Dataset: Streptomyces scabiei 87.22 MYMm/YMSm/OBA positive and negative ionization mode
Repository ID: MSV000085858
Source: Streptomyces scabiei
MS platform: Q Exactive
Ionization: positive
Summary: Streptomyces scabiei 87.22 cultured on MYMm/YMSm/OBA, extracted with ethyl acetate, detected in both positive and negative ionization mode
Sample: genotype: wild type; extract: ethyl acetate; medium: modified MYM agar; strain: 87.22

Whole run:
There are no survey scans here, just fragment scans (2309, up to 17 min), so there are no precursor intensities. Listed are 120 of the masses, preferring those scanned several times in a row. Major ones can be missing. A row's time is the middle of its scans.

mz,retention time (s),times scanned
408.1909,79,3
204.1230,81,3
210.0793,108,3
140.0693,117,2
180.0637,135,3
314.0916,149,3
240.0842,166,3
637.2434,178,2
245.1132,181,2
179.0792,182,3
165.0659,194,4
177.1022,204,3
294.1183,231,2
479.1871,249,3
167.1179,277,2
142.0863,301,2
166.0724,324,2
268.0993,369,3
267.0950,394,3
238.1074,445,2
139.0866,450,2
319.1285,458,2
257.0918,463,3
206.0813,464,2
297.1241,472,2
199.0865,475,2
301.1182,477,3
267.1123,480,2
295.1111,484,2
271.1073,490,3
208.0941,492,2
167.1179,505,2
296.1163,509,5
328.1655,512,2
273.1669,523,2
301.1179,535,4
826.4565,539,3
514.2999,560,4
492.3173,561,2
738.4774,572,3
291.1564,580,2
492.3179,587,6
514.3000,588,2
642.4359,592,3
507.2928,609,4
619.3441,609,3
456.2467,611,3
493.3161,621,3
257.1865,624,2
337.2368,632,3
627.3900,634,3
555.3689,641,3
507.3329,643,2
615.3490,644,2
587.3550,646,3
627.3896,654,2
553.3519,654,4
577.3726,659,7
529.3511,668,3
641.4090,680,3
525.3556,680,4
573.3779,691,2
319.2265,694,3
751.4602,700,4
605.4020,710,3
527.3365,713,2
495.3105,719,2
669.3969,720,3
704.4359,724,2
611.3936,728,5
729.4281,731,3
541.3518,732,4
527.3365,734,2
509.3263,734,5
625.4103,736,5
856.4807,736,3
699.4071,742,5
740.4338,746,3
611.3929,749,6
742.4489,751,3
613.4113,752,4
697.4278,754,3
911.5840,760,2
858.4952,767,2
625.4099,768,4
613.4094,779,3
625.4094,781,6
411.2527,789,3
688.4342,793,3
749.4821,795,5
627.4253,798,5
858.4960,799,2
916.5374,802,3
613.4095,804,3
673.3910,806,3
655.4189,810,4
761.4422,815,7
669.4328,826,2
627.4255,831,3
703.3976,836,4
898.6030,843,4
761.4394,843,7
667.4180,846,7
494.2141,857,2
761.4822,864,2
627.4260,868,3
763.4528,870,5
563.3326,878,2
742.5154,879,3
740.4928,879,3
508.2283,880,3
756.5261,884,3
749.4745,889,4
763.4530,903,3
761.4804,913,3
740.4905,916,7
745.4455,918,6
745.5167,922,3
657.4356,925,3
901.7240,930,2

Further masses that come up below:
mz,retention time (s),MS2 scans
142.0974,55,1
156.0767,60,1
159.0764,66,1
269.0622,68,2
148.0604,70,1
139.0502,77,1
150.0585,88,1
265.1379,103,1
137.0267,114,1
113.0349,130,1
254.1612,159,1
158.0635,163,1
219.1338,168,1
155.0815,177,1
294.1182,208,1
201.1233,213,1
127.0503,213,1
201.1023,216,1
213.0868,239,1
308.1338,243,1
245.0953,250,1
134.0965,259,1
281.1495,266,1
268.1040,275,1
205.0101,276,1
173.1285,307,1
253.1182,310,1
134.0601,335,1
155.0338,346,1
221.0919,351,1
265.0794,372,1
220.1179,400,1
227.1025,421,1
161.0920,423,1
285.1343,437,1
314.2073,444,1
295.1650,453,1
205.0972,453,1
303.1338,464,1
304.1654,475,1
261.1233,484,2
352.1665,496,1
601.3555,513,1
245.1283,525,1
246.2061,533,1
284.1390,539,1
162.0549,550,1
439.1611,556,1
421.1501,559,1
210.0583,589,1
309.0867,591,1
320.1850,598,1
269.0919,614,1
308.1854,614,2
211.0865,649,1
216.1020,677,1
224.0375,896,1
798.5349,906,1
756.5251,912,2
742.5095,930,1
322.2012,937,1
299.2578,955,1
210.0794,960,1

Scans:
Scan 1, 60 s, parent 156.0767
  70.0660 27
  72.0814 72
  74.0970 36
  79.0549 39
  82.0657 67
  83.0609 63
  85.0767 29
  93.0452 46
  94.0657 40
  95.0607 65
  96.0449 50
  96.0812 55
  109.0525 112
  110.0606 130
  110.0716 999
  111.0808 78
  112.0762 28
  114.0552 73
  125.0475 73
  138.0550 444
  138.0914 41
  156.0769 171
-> Tentatively histidine, NC(Cc1c[nH]cn1)C(=O)O or a related isomer (C6H9N3O2, [M+H]+). Estimated probability 0.63.
Possible structures for C6H9N3O2 [M+H]+ (probability): histidine, NC(Cc1c[nH]cn1)C(=O)O: 0.31; none of these: 0.69
Annotated peaks: 156.0769 precursor; 114.0552 C5H8NO2+ (CH2N2 lost); 110.0716 C5H8N3+ (CH2O2 lost); 96.0449 C5H6NO+ (CH4N2O lost); 95.0607 C5H7N2+ (CH3NO2 lost); 93.0452 C5H5N2+ (CH5NO2 lost); 83.0609 C4H7N2+ (C2H3NO2 lost); 82.0657 C5H8N+ (CH2N2O2 lost); 72.0814 C4H10N+ (C2N2O2 lost)

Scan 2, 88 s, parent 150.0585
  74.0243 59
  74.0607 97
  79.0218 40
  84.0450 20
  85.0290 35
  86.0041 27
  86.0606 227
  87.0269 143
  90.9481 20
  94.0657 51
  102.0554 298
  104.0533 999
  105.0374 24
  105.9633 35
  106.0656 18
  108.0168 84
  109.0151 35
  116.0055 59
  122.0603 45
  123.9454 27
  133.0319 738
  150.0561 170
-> Likely Methionine, CSCCC(N)C(=O)O (C5H11NO2S, [M+H]+). Estimated probability 0.90. Class: Carboxylic acids and derivatives.
Possible structures for C5H11NO2S [M+H]+ (probability): Methionine, CSCCC(N)C(=O)O: 0.90; none of these: 0.10
Annotated peaks: 133.0319 C5H9O2S+ (NH3 lost); 104.0533 C4H10NS+ (CH2O2 lost); 102.0554 C4H8NO2+ (CH4S lost); 87.0269 C4H7S+ (CH5NO2 lost); 86.0606 C4H8NO+ (CH4OS lost); 74.0607 C3H8NO+ (C2H4OS lost); 74.0243 C2H4NO2+ (C3H8S lost)

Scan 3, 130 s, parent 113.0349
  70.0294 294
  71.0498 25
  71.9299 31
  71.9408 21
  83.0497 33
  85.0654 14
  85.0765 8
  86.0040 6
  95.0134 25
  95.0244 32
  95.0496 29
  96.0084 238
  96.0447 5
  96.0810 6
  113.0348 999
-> Likely Uracil, O=c1cc[nH]c(=O)[nH]1 or a close isomer (C4H4N2O2, [M+H]+). Estimated probability 0.79. Class: Diazines.
Possible structures for C4H4N2O2 [M+H]+ (probability): Uracil, O=c1cc[nH]c(=O)[nH]1: 0.39; none of these: 0.61
Annotated peaks: 113.0348 precursor; 96.0084 C4H2NO2+ (NH3 lost); 95.0244 C4H3N2O+ (H2O lost); 70.0294 C3H4NO+ (HNCO lost)

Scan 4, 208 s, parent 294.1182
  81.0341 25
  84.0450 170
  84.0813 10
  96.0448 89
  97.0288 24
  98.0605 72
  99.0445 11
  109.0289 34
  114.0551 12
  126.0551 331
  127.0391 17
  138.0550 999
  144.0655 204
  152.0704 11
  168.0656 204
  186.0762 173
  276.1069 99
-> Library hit: N-Acetylmuramic Acid; C11H19NO8; [M+H]+; CC(O)=NC1C(O)OC(CO)C(O)C1OC(C)C(=O)O.
Annotated peaks: 186.0762 C8H12NO4+ (C3H8O4 lost); 168.0656 C8H10NO3+; 144.0655 C6H10NO3+ (C5H10O5 lost); 138.0550 C7H8NO2+; 127.0391 C6H7O3+ (C5H13NO5 lost); 126.0551 C6H8NO2+ (C5H12O6 lost); 109.0289 C6H5O2+; 99.0445 C5H7O2+ (C6H13NO6 lost); 98.0605 C5H8NO+ (C6H12O7 lost); 97.0288 C5H5O2+ (C6H15NO6 lost); 96.0448 C5H6NO+ (C6H14O7 lost); 84.0450 C4H6NO+; 81.0341 C5H5O+

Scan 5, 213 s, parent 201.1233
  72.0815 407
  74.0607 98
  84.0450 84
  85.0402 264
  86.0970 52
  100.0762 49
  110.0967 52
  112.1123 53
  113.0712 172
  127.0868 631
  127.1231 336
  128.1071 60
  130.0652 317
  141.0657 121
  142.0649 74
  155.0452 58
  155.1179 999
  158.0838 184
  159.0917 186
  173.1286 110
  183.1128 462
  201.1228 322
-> Tentatively 3-[(1R)-1-hydroxyethyl]-6-propan-2-ylpiperazine-2,5-dione, CC(C)C1NC(=O)C(C(C)O)NC1=O or a related isomer (C9H16N2O3, [M+H]+). Estimated probability 0.50.
Possible structures for C9H16N2O3 [M+H]+ (probability): 3-[(1R)-1-hydroxyethyl]-6-propan-2-ylpiperazine-2,5-dione, CC(C)C1NC(=O)C(C(C)O)NC1=O: 0.41; none of these: 0.59
Annotated peaks: 201.1228 precursor; 183.1128 C9H15N2O2+ (H2O lost); 173.1286 C8H17N2O2+ (CO lost); 155.1179 C8H15N2O+ (CH2O2 lost); 141.0657 C6H9N2O2+ (C3H8O lost); 130.0652 C9H8N+; 128.1071 C7H14NO+ (C2H3NO2 lost); 127.1231 C7H15N2+ (C2H2O3 lost); 127.0868 C6H11N2O+ (C3H6O2 lost); 113.0712 C5H9N2O+ (C4H8O2 lost); 112.1123 C7H14N+ (C2H3NO3 lost); 110.0967 C7H12N+ (C2H5NO3 lost); 100.0762 C5H10NO+ (C4H7NO2 lost); 86.0970 C5H12N+ (C4H5NO3 lost); 85.0402 C3H5N2O+ (C6H12O2 lost); 84.0450 C4H6NO+ (C5H11NO2 lost); 74.0607 C3H8NO+ (C6H9NO2 lost); 72.0815 C4H10N+ (C5H7NO3 lost)

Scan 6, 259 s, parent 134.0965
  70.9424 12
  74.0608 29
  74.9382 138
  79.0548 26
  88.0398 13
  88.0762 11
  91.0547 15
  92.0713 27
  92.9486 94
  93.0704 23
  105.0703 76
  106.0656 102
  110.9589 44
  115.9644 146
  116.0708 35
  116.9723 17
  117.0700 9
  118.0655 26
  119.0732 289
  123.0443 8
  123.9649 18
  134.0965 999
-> Likely Halostachine, CNCC(O)c1ccccc1 (C9H13NO, [M+H-H2O]+). Estimated probability 0.80.
Possible structures for C9H13NO [M+H-H2O]+ (probability): Halostachine, CNCC(O)c1ccccc1: 0.80; none of these: 0.20
Annotated peaks: 134.0965 precursor; 119.0732 C8H9N+•; 118.0655 C8H8N+ (CH4 lost); 106.0656 C7H8N+ (C2H4 lost); 105.0703 C8H9+ (CH3N lost); 93.0704 C7H9+ (C2H3N lost); 91.0547 C7H7+ benzyl/tropylium; 79.0548 C6H7+ (piece *c1ccccc1)

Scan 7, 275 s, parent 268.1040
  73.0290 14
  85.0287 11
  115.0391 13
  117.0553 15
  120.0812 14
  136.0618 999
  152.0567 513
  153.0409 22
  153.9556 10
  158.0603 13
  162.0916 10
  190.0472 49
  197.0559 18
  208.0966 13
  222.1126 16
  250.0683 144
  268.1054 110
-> Tentatively Adenosine, Nc1ncnc2c1ncn2C1OC(CO)C(O)C1O (C10H13N5O4, [M+H]+). Estimated probability 0.66. Class: Purine nucleosides.
Possible structures for C10H13N5O4 [M+H]+ (probability): Adenosine, Nc1ncnc2c1ncn2C1OC(CO)C(O)C1O: 0.66; none of these: 0.34
Annotated peaks: 268.1054 precursor; 152.0567 C5H6N5O+ (C5H8O3 lost); 136.0618 C5H6N5+ (C5H8O4 lost)

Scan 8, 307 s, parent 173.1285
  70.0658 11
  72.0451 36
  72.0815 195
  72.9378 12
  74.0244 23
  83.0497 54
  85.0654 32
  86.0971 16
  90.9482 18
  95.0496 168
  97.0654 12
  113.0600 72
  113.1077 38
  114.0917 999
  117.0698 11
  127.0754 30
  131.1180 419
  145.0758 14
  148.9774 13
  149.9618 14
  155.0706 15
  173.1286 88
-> Formula C8H16N2O2, ion [M+H]+. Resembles N-(4-acetamidobutyl)acetamide (CC(=O)NCCCCNC(C)=O) but not peak for peak; possibly an isomer.
Annotated peaks: 173.1286 precursor; 131.1180 C6H15N2O+ (C2H2O lost); 114.0917 C6H12NO+ (C2H5NO lost); 113.1077 C6H13N2+ (C2H4O2 lost); 72.0815 C4H10N+ (C4H7NO2 lost); 72.0451 C3H6NO+ (C5H11NO lost)

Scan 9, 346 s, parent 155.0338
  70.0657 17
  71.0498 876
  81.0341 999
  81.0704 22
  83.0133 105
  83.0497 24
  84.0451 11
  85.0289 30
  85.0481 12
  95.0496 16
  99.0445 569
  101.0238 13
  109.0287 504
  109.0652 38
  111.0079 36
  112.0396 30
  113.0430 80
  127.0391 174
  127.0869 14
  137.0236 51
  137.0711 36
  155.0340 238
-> C7H6O4, seen as [M+H]+. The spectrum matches patulin, O=C1C=C2C(=CCOC2O)O1 (MSI level 2). Class: Organoheterocyclic compounds > Pyrans.
Annotated peaks: 155.0340 precursor; 137.0236 C7H5O3+ (H2O lost); 127.0391 C6H7O3+ (CO lost); 111.0079 C5H3O3+ (C2H4O lost); 109.0287 C6H5O2+ (CH2O2 lost); 99.0445 C5H7O2+ (C2O2 lost); 85.0289 C4H5O2+ (C3H2O2 lost); 83.0497 C5H7O+ (C2O3 lost); 83.0133 C4H3O2+ (C3H4O2 lost); 81.0341 C5H5O+ (C2H2O3 lost); 71.0498 C4H7O+ (C3O3 lost)

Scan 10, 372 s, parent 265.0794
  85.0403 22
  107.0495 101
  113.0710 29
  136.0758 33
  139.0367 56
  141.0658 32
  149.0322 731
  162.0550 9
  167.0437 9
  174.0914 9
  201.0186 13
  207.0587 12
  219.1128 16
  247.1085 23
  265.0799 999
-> Likely Thymidine, Cc1cn(C2CC(O)C(CO)O2)c(=O)[nH]c1=O (C10H14N2O5, [M+Na]+). Estimated probability 0.72. Class: Pyrimidine nucleosides.
Possible structures for C10H14N2O5 [M+Na]+ (probability): Thymidine, Cc1cn(C2CC(O)C(CO)O2)c(=O)[nH]c1=O: 0.72; Cc1cn(C2OCC(O)C2CO)c(=O)nc1O: 0.04; none of these: 0.24
Annotated peaks: 265.0799 precursor; 149.0322 C5H6N2NaO2+ (C5H8O3 lost); 141.0658 C6H9N2O2+ (C4H5NaO3 lost); 139.0367 C5H8NaO3+ (C5H6N2O2 lost); 136.0758 C8H10NO+ (C2H4NNaO4 lost); 107.0495 C7H7O+ (C3H7N2NaO4 lost)

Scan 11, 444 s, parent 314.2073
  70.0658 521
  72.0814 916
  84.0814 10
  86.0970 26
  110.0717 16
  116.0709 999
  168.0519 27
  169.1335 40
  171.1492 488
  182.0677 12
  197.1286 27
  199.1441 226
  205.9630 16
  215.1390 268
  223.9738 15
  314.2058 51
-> Tentatively Val-Val-Pro, CC(C)C(N)C(=O)NC(C(=O)N1CCCC1C(=O)O)C(C)C or a related isomer (C15H27N3O4, [M+H]+). Estimated probability 0.61. Class: Carboxylic acids and derivatives.
Annotated peaks: 314.2058 precursor; 215.1390 C10H19N2O3+ (C5H9NO lost); 199.1441 C10H19N2O2+ (C5H9NO2 lost); 171.1492 C9H19N2O+ (C6H9NO3 lost); 169.1335 C9H17N2O+ (C6H11NO3 lost); 116.0709 C5H10NO2+ (C10H18N2O2 lost); 72.0814 C4H10N+; 70.0658 C4H8N+

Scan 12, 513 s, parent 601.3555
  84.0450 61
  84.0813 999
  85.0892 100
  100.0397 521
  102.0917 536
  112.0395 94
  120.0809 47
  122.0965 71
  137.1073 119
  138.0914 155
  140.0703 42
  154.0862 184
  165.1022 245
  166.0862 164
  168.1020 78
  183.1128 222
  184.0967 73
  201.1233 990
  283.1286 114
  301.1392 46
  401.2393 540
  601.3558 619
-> Putatively deferrioxamine E (C27H48N6O9, [M+H]+): C1(=O)CCC(=O)NCCCCCN(O)C(=O)CCC(=O)NCCCCCN(O)C(=O)CCC(=O)NCCCCCN1O. (Phenylpropanoids and polyketides > Macrolactams).
Annotated peaks: 601.3558 precursor; 401.2393 C18H33N4O6+; 301.1392 C13H21N2O6+; 283.1286 C13H19N2O5+; 201.1233 C9H17N2O3+; 184.0967 C9H14NO3+; 183.1128 C9H15N2O2+; 168.1020 C9H14NO2+; 166.0862 C9H12NO2+; 165.1022 C9H13N2O+; 154.0862 C8H12NO2+; 140.0703 C7H10NO2+; 138.0914 C8H12NO+; 137.1073 C8H13N2+; 122.0965 C8H12N+; 120.0809 C8H10N+; 112.0395 C5H6NO2+; 102.0917 C5H12NO+; 100.0397 C4H6NO2+; 84.0813 C5H10N+; 84.0450 C4H6NO+

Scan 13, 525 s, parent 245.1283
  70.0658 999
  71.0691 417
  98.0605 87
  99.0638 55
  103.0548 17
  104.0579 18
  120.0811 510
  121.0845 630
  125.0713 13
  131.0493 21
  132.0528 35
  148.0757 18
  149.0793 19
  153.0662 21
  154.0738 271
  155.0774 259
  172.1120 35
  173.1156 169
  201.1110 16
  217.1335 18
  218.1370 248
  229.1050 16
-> Likely cyclo(L-Phe-D-Pro), O=C1NC(Cc2ccccc2)C(=O)N2CCCC12 or a close isomer (C14H16N2O2, [M+H]+). Estimated probability 0.88. Class: Carboxylic acids and derivatives.
Annotated peaks: 154.0738 C7H10N2O2+•; 120.0811 C8H10N+ (C6H7NO2 lost); 98.0605 C5H8NO+ (C9H9NO lost); 70.0658 C4H8N+ (C10H9NO2 lost)

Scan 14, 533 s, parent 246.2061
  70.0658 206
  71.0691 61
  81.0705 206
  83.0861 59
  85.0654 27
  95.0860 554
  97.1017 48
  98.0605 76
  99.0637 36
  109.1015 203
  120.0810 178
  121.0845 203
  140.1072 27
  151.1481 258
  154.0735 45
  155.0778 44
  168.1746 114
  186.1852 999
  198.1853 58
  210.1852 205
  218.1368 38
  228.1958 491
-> Likely the lipid Cer 13:0;O2 (C13H27NO3, [M+H]+). Estimated probability 0.76.
Annotated peaks: 228.1958 C13H26NO2+ (H2O lost); 210.1852 C13H24NO+ (2 H2O lost); 198.1853 C12H24NO+ (CH4O2 lost); 186.1852 C11H24NO+ (C2H4O2 lost); 168.1746 C11H22N+ (C2H6O3 lost); 151.1481 C11H19+; 120.0810 C8H10N+; 109.1015 C8H13+; 98.0605 C5H8NO+; 97.1017 C7H13+ (C6H15NO3 lost); 95.0860 C7H11+; 83.0861 C6H11+ (C7H17NO3 lost); 81.0705 C6H9+; 70.0658 C4H8N+ (C9H20O3 lost)

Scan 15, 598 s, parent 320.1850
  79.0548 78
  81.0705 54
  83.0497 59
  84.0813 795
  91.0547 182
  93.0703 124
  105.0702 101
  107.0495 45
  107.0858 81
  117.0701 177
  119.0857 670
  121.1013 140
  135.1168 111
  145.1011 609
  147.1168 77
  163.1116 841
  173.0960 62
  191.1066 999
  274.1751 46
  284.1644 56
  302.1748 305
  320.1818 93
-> Tentatively Coronatine, CCC1C=C(C(=O)NC2(C(=O)O)CC2CC)C2CCC(=O)C2C1 or a related isomer (C18H25NO4, [M+H]+). Estimated probability 0.51.
Possible structures for C18H25NO4 [M+H]+ (probability): Coronatine, CCC1C=C(C(=O)NC2(C(=O)O)CC2CC)C2CCC(=O)C2C1: 0.34; CCC1C=C(C(=O)N2C(=O)OCC2C(C)C)C2CCC(=O)C2C1: 0.05; none of these: 0.61
Annotated peaks: 302.1748 C18H24NO3+ (H2O lost); 284.1644 C18H22NO2+ (2 H2O lost); 191.1066 C12H15O2+ (C6H11NO2 lost); 173.0960 C12H13O+ (C6H13NO3 lost); 163.1116 C11H15O+ (C7H11NO3 lost); 147.1168 C11H15+ (C7H11NO4 lost); 145.1011 C11H13+ (C7H13NO4 lost); 135.1168 C10H15+ (C8H11NO4 lost); 121.1013 C9H13+ (C9H13NO4 lost); 119.0857 C9H11+; 117.0701 C9H9+; 107.0858 C8H11+; 107.0495 C7H7O+; 105.0702 C8H9+; 93.0703 C7H9+; 91.0547 C7H7+; 84.0813 C5H10N+; 83.0497 C5H7O+; 81.0705 C6H9+; 79.0548 C6H7+

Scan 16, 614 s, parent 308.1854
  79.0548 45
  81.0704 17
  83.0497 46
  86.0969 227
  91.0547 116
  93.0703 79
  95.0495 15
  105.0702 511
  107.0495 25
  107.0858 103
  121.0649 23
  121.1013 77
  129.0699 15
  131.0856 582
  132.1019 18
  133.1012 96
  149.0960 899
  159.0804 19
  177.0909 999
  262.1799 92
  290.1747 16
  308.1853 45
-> Level 2: C-7-methyl substituted CFA-Ile | C17H25NO4 | [M+H]+ | CCC(C)C(NC(=O)C1=CC(C)CC2C(=O)CCC12)C(=O)O Stereochemistry is not determined.
Annotated peaks: 308.1853 precursor; 290.1747 C17H24NO3+ (H2O lost); 262.1799 C16H24NO2+ (CH2O2 lost); 177.0909 C11H13O2+ (C6H13NO2 lost); 159.0804 C11H11O+ (C6H15NO3 lost); 149.0960 C10H13O+ (C7H13NO3 lost); 133.1012 C10H13+ (C7H13NO4 lost); 132.1019 C6H14NO2+ (C11H12O2 lost); 131.0856 C10H11+ (C7H15NO4 lost); 129.0699 C10H9+ (C7H17NO4 lost); 121.1013 C9H13+ (C8H13NO4 lost); 121.0649 C8H9O+ (C9H17NO3 lost); 107.0858 C8H11+; 107.0495 C7H7O+; 105.0702 C8H9+; 95.0495 C6H7O+; 93.0703 C7H9+; 91.0547 C7H7+; 86.0969 C5H12N+; 83.0497 C5H7O+; 81.0704 C6H9+; 79.0548 C6H7+

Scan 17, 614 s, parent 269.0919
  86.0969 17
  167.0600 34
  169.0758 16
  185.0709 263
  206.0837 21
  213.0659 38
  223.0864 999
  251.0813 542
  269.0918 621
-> Tentatively 4-oxo-4-(9H-pyrido[3,4-b]indol-1-yl)butanoic acid, O=C(O)CCC(=O)c1nccc2c1[nH]c1ccccc12 (C15H12N2O3, [M+H]+). Estimated probability 0.54.
Possible structures for C15H12N2O3 [M+H]+ (probability): 4-oxo-4-(9H-pyrido[3,4-b]indol-1-yl)butanoic acid, O=C(O)CCC(=O)c1nccc2c1[nH]c1ccccc12: 0.54; none of these: 0.46
Annotated peaks: 269.0918 precursor; 251.0813 C15H11N2O2+ (H2O lost); 223.0864 C14H11N2O+ (CH2O2 lost); 185.0709 C11H9N2O+ (C4H4O2 lost)

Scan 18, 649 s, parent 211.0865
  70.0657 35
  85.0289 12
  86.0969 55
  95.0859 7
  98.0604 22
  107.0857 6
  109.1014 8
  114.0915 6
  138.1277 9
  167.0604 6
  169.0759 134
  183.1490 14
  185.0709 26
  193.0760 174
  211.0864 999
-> Likely 1-acetyl beta carboline, CC(=O)c1nccc2c1[nH]c1ccccc12 (C13H10N2O, [M+H]+). Estimated probability 0.72.
Possible structures for C13H10N2O [M+H]+ (probability): 1-acetyl beta carboline, CC(=O)c1nccc2c1[nH]c1ccccc12: 0.72; 1-(9H-pyrido[3,4-b]indol-4-yl)ethanone, CC(=O)c1cncc2[nH]c3ccccc3c12: 0.05; none of these: 0.23
Annotated peaks: 211.0864 precursor; 193.0760 C13H9N2+ (H2O lost); 185.0709 C11H9N2O+ (C2H2 lost); 169.0759 C11H9N2+ (C2H2O lost)

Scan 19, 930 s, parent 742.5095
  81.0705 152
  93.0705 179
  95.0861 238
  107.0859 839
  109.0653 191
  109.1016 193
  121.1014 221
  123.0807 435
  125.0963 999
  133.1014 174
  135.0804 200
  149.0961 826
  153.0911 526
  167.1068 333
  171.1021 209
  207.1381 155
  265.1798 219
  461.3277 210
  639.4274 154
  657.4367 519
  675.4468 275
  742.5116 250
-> Tentatively Nigericin, COC1CC(CC2CCC(C)C(C(C)C(=O)O)O2)OC2(OC(C)(C3CCC(C)(C4OC(C5OC(O)(CO)C(C)CC5C)CC4C)O3)CC2C)C1C (C40H68O11, [M+NH4]+). Estimated probability 0.53.
Possible structures for C40H68O11 [M+NH4]+ (probability): Nigericin, COC1CC(CC2CCC(C)C(C(C)C(=O)O)O2)OC2(OC(C)(C3CCC(C)(C4OC(C5OC(O)(CO)C(C)CC5C)CC4C)O3)CC2C)C1C: 0.53; Abierixin, COC1CC(CC(O)CCC(C)C=C(C)C(=O)O)OC2(OC(C)(C3CCC(C)(C4OC(C5OC(O)(CO)C(C)CC5C)CC4C)O3)CC2C)C1C: 0.12; CC1CC(C)C(O)(CO)OC1C1CC(C)C(C2(C)CCC(C3(C)CC(C)C4(OC(CC5CCC(C)C(C(C)C(=O)O)O5)CC(CO)C4C)O3)O2)O1: 0.04; none of these: 0.31
Annotated peaks: 742.5116 precursor; 675.4468 C39H63O9+; 657.4367 C39H61O8+; 639.4274 C39H59O7+; 461.3277 C28H45O5+; 265.1798 C16H25O3+; 207.1381 C13H19O2+; 171.1021 C9H15O3+; 167.1068 C10H15O2+; 153.0911 C9H13O2+; 149.0961 C10H13O+; 135.0804 C9H11O+; 133.1014 C10H13+; 125.0963 C8H13O+; 123.0807 C8H11O+; 121.1014 C9H13+; 109.1016 C8H13+; 109.0653 C7H9O+; 107.0859 C8H11+; 95.0861 C7H11+; 93.0705 C7H9+; 81.0705 C6H9+

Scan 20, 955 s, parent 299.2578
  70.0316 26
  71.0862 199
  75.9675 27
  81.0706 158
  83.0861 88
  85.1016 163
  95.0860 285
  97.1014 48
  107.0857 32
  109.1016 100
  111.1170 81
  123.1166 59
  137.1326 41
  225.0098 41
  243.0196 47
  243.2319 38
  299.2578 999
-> Tentatively the lipid MG 15:0 (C18H36O4, [M+H-H2O]+). Estimated probability 0.61.
Annotated peaks: 299.2578 precursor; 243.2319 C15H31O2+ (C3H4O lost); 137.1326 C10H17+ (C8H18O3 lost); 123.1166 C9H15+ (C9H20O3 lost); 111.1170 C8H15+ (C10H20O3 lost); 109.1016 C8H13+ (C10H22O3 lost); 107.0857 C8H11+; 97.1014 C7H13+; 95.0860 C7H11+; 85.1016 C6H13+; 83.0861 C6H11+; 81.0706 C6H9+; 71.0862 C5H11+

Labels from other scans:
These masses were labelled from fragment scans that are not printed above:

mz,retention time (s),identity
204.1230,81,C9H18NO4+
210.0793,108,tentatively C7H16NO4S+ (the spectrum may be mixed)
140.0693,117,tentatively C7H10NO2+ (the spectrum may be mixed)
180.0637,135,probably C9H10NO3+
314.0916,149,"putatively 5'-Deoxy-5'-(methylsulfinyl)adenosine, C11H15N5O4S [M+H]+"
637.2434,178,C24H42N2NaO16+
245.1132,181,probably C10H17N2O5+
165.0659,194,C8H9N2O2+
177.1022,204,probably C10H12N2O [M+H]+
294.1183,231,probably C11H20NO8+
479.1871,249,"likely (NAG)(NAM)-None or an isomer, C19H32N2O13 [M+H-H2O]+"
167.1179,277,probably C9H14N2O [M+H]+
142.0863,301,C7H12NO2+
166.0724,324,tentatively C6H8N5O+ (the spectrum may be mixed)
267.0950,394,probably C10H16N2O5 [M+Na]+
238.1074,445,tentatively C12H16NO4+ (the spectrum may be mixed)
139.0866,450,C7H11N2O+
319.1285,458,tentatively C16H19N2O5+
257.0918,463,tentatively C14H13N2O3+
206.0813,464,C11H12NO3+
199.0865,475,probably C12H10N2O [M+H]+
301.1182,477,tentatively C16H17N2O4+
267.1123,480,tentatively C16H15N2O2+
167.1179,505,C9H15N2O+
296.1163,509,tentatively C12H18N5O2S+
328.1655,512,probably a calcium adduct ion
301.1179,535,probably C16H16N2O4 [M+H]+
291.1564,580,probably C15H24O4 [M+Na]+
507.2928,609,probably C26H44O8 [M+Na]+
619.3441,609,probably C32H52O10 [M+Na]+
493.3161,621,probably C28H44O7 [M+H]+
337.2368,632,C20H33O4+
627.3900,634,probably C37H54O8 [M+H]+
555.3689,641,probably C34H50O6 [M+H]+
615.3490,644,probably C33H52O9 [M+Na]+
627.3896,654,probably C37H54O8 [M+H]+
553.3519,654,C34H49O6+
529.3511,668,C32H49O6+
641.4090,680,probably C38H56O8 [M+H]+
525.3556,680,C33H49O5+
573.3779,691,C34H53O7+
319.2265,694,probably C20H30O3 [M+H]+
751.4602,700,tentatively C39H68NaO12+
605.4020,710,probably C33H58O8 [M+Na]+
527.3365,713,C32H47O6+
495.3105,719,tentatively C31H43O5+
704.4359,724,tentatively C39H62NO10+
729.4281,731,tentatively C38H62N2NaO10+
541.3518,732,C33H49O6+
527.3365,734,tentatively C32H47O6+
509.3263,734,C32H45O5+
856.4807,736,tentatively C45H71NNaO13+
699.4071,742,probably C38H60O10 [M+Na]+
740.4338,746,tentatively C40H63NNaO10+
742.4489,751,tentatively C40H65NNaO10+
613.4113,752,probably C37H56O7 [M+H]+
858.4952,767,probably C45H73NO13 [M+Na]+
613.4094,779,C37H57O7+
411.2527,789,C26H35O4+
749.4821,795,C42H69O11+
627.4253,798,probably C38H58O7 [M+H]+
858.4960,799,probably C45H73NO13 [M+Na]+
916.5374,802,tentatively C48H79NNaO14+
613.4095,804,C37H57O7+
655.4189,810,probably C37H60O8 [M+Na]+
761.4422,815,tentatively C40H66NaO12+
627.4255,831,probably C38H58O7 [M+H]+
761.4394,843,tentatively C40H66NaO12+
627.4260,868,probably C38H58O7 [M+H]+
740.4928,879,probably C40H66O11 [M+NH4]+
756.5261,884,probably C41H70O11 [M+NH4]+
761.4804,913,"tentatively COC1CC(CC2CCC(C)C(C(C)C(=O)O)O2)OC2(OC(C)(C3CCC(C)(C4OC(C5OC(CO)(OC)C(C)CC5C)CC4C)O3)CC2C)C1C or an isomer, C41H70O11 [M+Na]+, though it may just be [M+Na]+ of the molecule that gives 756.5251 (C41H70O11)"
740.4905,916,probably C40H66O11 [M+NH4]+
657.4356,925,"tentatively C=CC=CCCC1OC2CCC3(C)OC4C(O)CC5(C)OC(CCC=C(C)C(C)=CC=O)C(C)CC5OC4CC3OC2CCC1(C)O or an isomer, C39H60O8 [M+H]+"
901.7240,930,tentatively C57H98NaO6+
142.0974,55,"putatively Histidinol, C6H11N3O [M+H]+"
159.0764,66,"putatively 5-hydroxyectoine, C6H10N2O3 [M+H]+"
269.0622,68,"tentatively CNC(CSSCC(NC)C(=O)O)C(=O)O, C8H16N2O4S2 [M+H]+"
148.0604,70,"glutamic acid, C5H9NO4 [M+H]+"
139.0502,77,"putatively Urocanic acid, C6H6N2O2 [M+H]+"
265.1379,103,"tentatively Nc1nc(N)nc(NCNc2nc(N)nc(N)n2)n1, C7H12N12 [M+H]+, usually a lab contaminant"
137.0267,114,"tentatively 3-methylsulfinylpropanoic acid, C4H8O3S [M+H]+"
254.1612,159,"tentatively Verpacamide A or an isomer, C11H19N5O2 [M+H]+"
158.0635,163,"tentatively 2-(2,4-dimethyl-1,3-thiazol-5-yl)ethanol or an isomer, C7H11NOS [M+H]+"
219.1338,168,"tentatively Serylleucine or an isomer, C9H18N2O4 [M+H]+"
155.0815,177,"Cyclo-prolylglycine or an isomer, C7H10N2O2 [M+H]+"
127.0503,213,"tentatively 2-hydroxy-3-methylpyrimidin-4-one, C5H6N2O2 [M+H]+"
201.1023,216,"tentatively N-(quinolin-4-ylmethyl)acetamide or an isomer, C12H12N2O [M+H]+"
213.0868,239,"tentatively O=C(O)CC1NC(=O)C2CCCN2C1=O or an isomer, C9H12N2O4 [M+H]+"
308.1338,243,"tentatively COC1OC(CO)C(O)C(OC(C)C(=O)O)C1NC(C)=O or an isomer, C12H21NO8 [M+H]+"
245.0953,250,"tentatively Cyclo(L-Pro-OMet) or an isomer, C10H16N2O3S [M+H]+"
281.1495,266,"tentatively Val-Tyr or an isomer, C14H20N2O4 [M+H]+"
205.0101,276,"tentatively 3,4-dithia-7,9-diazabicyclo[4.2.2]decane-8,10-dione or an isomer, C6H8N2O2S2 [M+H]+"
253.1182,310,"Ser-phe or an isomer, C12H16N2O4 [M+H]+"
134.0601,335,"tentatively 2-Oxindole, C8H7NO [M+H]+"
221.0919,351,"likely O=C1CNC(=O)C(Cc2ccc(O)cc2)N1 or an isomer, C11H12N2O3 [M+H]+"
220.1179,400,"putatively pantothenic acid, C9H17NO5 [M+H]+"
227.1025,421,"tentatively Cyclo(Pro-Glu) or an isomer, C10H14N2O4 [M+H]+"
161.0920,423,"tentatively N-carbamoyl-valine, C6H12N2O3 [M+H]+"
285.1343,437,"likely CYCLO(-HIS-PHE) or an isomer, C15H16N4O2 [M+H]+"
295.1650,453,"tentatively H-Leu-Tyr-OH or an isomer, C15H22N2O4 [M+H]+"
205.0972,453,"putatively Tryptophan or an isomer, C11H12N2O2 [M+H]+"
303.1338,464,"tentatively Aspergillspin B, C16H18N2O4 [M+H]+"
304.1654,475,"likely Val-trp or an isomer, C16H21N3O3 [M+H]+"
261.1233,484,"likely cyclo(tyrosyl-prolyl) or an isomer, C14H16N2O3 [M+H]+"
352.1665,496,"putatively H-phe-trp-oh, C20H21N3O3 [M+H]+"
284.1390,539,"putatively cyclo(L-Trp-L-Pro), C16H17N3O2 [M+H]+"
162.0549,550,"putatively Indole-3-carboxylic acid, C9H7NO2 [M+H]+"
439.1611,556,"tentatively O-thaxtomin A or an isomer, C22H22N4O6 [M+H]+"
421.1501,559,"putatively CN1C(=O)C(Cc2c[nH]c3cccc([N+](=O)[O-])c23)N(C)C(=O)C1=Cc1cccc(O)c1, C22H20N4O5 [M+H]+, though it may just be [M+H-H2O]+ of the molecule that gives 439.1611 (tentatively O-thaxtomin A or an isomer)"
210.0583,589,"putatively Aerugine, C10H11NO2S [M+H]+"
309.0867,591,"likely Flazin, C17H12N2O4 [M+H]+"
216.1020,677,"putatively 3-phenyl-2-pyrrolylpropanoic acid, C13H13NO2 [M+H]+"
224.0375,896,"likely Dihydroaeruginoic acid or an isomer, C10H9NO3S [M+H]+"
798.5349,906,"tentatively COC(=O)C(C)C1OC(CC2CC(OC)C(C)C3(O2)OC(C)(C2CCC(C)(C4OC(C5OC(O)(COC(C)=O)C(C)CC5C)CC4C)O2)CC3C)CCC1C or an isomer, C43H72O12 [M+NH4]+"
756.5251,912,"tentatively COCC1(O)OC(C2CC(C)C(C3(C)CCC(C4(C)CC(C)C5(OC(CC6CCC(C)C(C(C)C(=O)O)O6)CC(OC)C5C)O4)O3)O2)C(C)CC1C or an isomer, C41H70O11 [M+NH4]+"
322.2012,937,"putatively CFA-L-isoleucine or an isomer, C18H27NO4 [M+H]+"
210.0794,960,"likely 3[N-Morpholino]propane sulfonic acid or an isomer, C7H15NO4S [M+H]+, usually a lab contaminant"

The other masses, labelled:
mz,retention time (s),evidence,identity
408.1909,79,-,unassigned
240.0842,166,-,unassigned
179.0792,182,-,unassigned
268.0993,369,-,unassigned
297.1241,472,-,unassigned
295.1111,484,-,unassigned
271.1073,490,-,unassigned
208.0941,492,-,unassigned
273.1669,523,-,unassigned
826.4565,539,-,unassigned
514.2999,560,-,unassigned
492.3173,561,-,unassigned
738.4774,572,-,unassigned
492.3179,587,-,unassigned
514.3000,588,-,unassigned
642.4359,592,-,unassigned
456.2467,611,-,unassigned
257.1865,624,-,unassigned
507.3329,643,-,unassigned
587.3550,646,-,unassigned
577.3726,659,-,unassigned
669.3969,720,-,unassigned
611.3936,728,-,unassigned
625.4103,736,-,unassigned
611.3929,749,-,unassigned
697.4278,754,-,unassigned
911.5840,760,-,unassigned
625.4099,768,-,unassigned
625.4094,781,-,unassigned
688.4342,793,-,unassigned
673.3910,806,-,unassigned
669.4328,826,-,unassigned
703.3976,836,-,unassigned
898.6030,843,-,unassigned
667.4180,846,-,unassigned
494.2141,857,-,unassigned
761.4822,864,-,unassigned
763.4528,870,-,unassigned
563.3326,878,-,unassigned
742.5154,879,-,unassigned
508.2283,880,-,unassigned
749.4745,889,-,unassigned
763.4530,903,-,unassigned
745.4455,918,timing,probably [M+Na]+ of the molecule that gives 740.4905 (C40H66O11)
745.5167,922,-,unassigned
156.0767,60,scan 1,"tentatively histidine or an isomer, C6H9N3O2 [M+H]+"
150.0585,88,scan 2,"likely Methionine, C5H11NO2S [M+H]+"
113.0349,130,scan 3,"likely Uracil or an isomer, C4H4N2O2 [M+H]+"
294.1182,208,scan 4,"putatively N-Acetylmuramic Acid, C11H19NO8 [M+H]+"
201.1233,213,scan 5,"tentatively 3-[(1R)-1-hydroxyethyl]-6-propan-2-ylpiperazine-2,5-dione or an isomer, C9H16N2O3 [M+H]+"
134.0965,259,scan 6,"likely Halostachine, C9H13NO [M+H-H2O]+"
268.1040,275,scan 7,"tentatively Adenosine, C10H13N5O4 [M+H]+"
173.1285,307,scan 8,"tentatively N-(4-acetamidobutyl)acetamide or an isomer, C8H16N2O2 [M+H]+"
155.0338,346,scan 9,"putatively patulin, C7H6O4 [M+H]+"
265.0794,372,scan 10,"likely Thymidine, C10H14N2O5 [M+Na]+"
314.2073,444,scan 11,"tentatively Val-Val-Pro or an isomer, C15H27N3O4 [M+H]+"
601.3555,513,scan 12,"putatively deferrioxamine E, C27H48N6O9 [M+H]+"
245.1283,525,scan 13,"likely cyclo(L-Phe-D-Pro) or an isomer, C14H16N2O2 [M+H]+"
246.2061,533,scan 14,"likely Cer 13:0;O2, C13H27NO3 [M+H]+"
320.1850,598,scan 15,"tentatively Coronatine or an isomer, C18H25NO4 [M+H]+"
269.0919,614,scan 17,"tentatively 4-oxo-4-(9H-pyrido[3,4-b]indol-1-yl)butanoic acid, C15H12N2O3 [M+H]+"
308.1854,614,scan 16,"putatively C-7-methyl substituted CFA-Ile or an isomer, C17H25NO4 [M+H]+"
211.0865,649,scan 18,"likely 1-acetyl beta carboline, C13H10N2O [M+H]+"
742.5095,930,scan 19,"tentatively Nigericin, C40H68O11 [M+NH4]+"
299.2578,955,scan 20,"tentatively MG 15:0, C18H36O4 [M+H-H2O]+"

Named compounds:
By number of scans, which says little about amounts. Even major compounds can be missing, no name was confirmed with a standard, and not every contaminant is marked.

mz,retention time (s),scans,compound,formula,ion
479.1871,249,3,likely (NAG)(NAM)-None or an isomer,C19H32N2O13,[M+H-H2O]+
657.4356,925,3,tentatively C=CC=CCCC1OC2CCC3(C)OC4C(O)CC5(C)OC(CCC=C(C)C(C)=CC=O)C(C)CC5OC4CC3OC2CCC1(C)O or an isomer,C39H60O8,[M+H]+
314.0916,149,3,putatively 5'-Deoxy-5'-(methylsulfinyl)adenosine,C11H15N5O4S,[M+H]+
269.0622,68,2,tentatively CNC(CSSCC(NC)C(=O)O)C(=O)O,C8H16N2O4S2,[M+H]+
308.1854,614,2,putatively C-7-methyl substituted CFA-Ile or an isomer,C17H25NO4,[M+H]+
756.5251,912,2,tentatively COCC1(O)OC(C2CC(C)C(C3(C)CCC(C4(C)CC(C)C5(OC(CC6CCC(C)C(C(C)C(=O)O)O6)CC(OC)C5C)O4)O3)O2)C(C)CC1C or an isomer,C41H70O11,[M+NH4]+
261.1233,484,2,likely cyclo(tyrosyl-prolyl) or an isomer,C14H16N2O3,[M+H]+
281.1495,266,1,tentatively Val-Tyr or an isomer,C14H20N2O4,[M+H]+
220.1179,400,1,putatively pantothenic acid,C9H17NO5,[M+H]+
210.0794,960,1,"likely 3[N-Morpholino]propane sulfonic acid or an isomer, usually a lab contaminant",C7H15NO4S,[M+H]+
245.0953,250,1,tentatively Cyclo(L-Pro-OMet) or an isomer,C10H16N2O3S,[M+H]+
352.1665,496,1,putatively H-phe-trp-oh,C20H21N3O3,[M+H]+
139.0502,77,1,putatively Urocanic acid,C6H6N2O2,[M+H]+
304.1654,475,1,likely Val-trp or an isomer,C16H21N3O3,[M+H]+
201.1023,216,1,tentatively N-(quinolin-4-ylmethyl)acetamide or an isomer,C12H12N2O,[M+H]+
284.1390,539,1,putatively cyclo(L-Trp-L-Pro),C16H17N3O2,[M+H]+
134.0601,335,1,tentatively 2-Oxindole,C8H7NO,[M+H]+
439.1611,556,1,tentatively O-thaxtomin A or an isomer,C22H22N4O6,[M+H]+
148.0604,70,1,glutamic acid,C5H9NO4,[M+H]+
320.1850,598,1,tentatively Coronatine or an isomer,C18H25NO4,[M+H]+
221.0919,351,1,likely O=C1CNC(=O)C(Cc2ccc(O)cc2)N1 or an isomer,C11H12N2O3,[M+H]+
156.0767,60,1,tentatively histidine or an isomer,C6H9N3O2,[M+H]+
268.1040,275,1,tentatively Adenosine,C10H13N5O4,[M+H]+
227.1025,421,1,tentatively Cyclo(Pro-Glu) or an isomer,C10H14N2O4,[M+H]+
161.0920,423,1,tentatively N-carbamoyl-valine,C6H12N2O3,[M+H]+
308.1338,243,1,tentatively COC1OC(CO)C(O)C(OC(C)C(=O)O)C1NC(C)=O or an isomer,C12H21NO8,[M+H]+
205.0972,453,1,putatively Tryptophan or an isomer,C11H12N2O2,[M+H]+
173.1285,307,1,tentatively N-(4-acetamidobutyl)acetamide or an isomer,C8H16N2O2,[M+H]+
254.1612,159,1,tentatively Verpacamide A or an isomer,C11H19N5O2,[M+H]+
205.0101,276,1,"tentatively 3,4-dithia-7,9-diazabicyclo[4.2.2]decane-8,10-dione or an isomer",C6H8N2O2S2,[M+H]+
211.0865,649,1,likely 1-acetyl beta carboline,C13H10N2O,[M+H]+
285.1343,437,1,likely CYCLO(-HIS-PHE) or an isomer,C15H16N4O2,[M+H]+
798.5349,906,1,tentatively COC(=O)C(C)C1OC(CC2CC(OC)C(C)C3(O2)OC(C)(C2CCC(C)(C4OC(C5OC(O)(COC(C)=O)C(C)CC5C)CC4C)O2)CC3C)CCC1C or an isomer,C43H72O12,[M+NH4]+
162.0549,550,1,putatively Indole-3-carboxylic acid,C9H7NO2,[M+H]+
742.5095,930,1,tentatively Nigericin,C40H68O11,[M+NH4]+
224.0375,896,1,likely Dihydroaeruginoic acid or an isomer,C10H9NO3S,[M+H]+
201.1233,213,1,"tentatively 3-[(1R)-1-hydroxyethyl]-6-propan-2-ylpiperazine-2,5-dione or an isomer",C9H16N2O3,[M+H]+
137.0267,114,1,tentatively 3-methylsulfinylpropanoic acid,C4H8O3S,[M+H]+
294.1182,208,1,putatively N-Acetylmuramic Acid,C11H19NO8,[M+H]+
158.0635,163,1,"tentatively 2-(2,4-dimethyl-1,3-thiazol-5-yl)ethanol or an isomer",C7H11NOS,[M+H]+
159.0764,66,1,putatively 5-hydroxyectoine,C6H10N2O3,[M+H]+
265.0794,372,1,likely Thymidine,C10H14N2O5,[M+Na]+
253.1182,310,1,Ser-phe or an isomer,C12H16N2O4,[M+H]+
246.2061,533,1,likely Cer 13:0;O2,C13H27NO3,[M+H]+
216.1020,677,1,putatively 3-phenyl-2-pyrrolylpropanoic acid,C13H13NO2,[M+H]+
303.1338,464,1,tentatively Aspergillspin B,C16H18N2O4,[M+H]+
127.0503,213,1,tentatively 2-hydroxy-3-methylpyrimidin-4-one,C5H6N2O2,[M+H]+
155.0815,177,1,Cyclo-prolylglycine or an isomer,C7H10N2O2,[M+H]+
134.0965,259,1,likely Halostachine,C9H13NO,[M+H-H2O]+
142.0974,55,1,putatively Histidinol,C6H11N3O,[M+H]+
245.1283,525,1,likely cyclo(L-Phe-D-Pro) or an isomer,C14H16N2O2,[M+H]+
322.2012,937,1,putatively CFA-L-isoleucine or an isomer,C18H27NO4,[M+H]+
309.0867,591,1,likely Flazin,C17H12N2O4,[M+H]+
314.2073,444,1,tentatively Val-Val-Pro or an isomer,C15H27N3O4,[M+H]+
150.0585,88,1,likely Methionine,C5H11NO2S,[M+H]+
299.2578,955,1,tentatively MG 15:0,C18H36O4,[M+H-H2O]+
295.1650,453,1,tentatively H-Leu-Tyr-OH or an isomer,C15H22N2O4,[M+H]+
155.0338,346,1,putatively patulin,C7H6O4,[M+H]+
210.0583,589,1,putatively Aerugine,C10H11NO2S,[M+H]+
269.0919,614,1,"tentatively 4-oxo-4-(9H-pyrido[3,4-b]indol-1-yl)butanoic acid",C15H12N2O3,[M+H]+
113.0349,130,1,likely Uracil or an isomer,C4H4N2O2,[M+H]+
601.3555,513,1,putatively deferrioxamine E,C27H48N6O9,[M+H]+
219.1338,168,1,tentatively Serylleucine or an isomer,C9H18N2O4,[M+H]+
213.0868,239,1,tentatively O=C(O)CC1NC(=O)C2CCCN2C1=O or an isomer,C9H12N2O4,[M+H]+
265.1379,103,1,"tentatively Nc1nc(N)nc(NCNc2nc(N)nc(N)n2)n1, usually a lab contaminant",C7H12N12,[M+H]+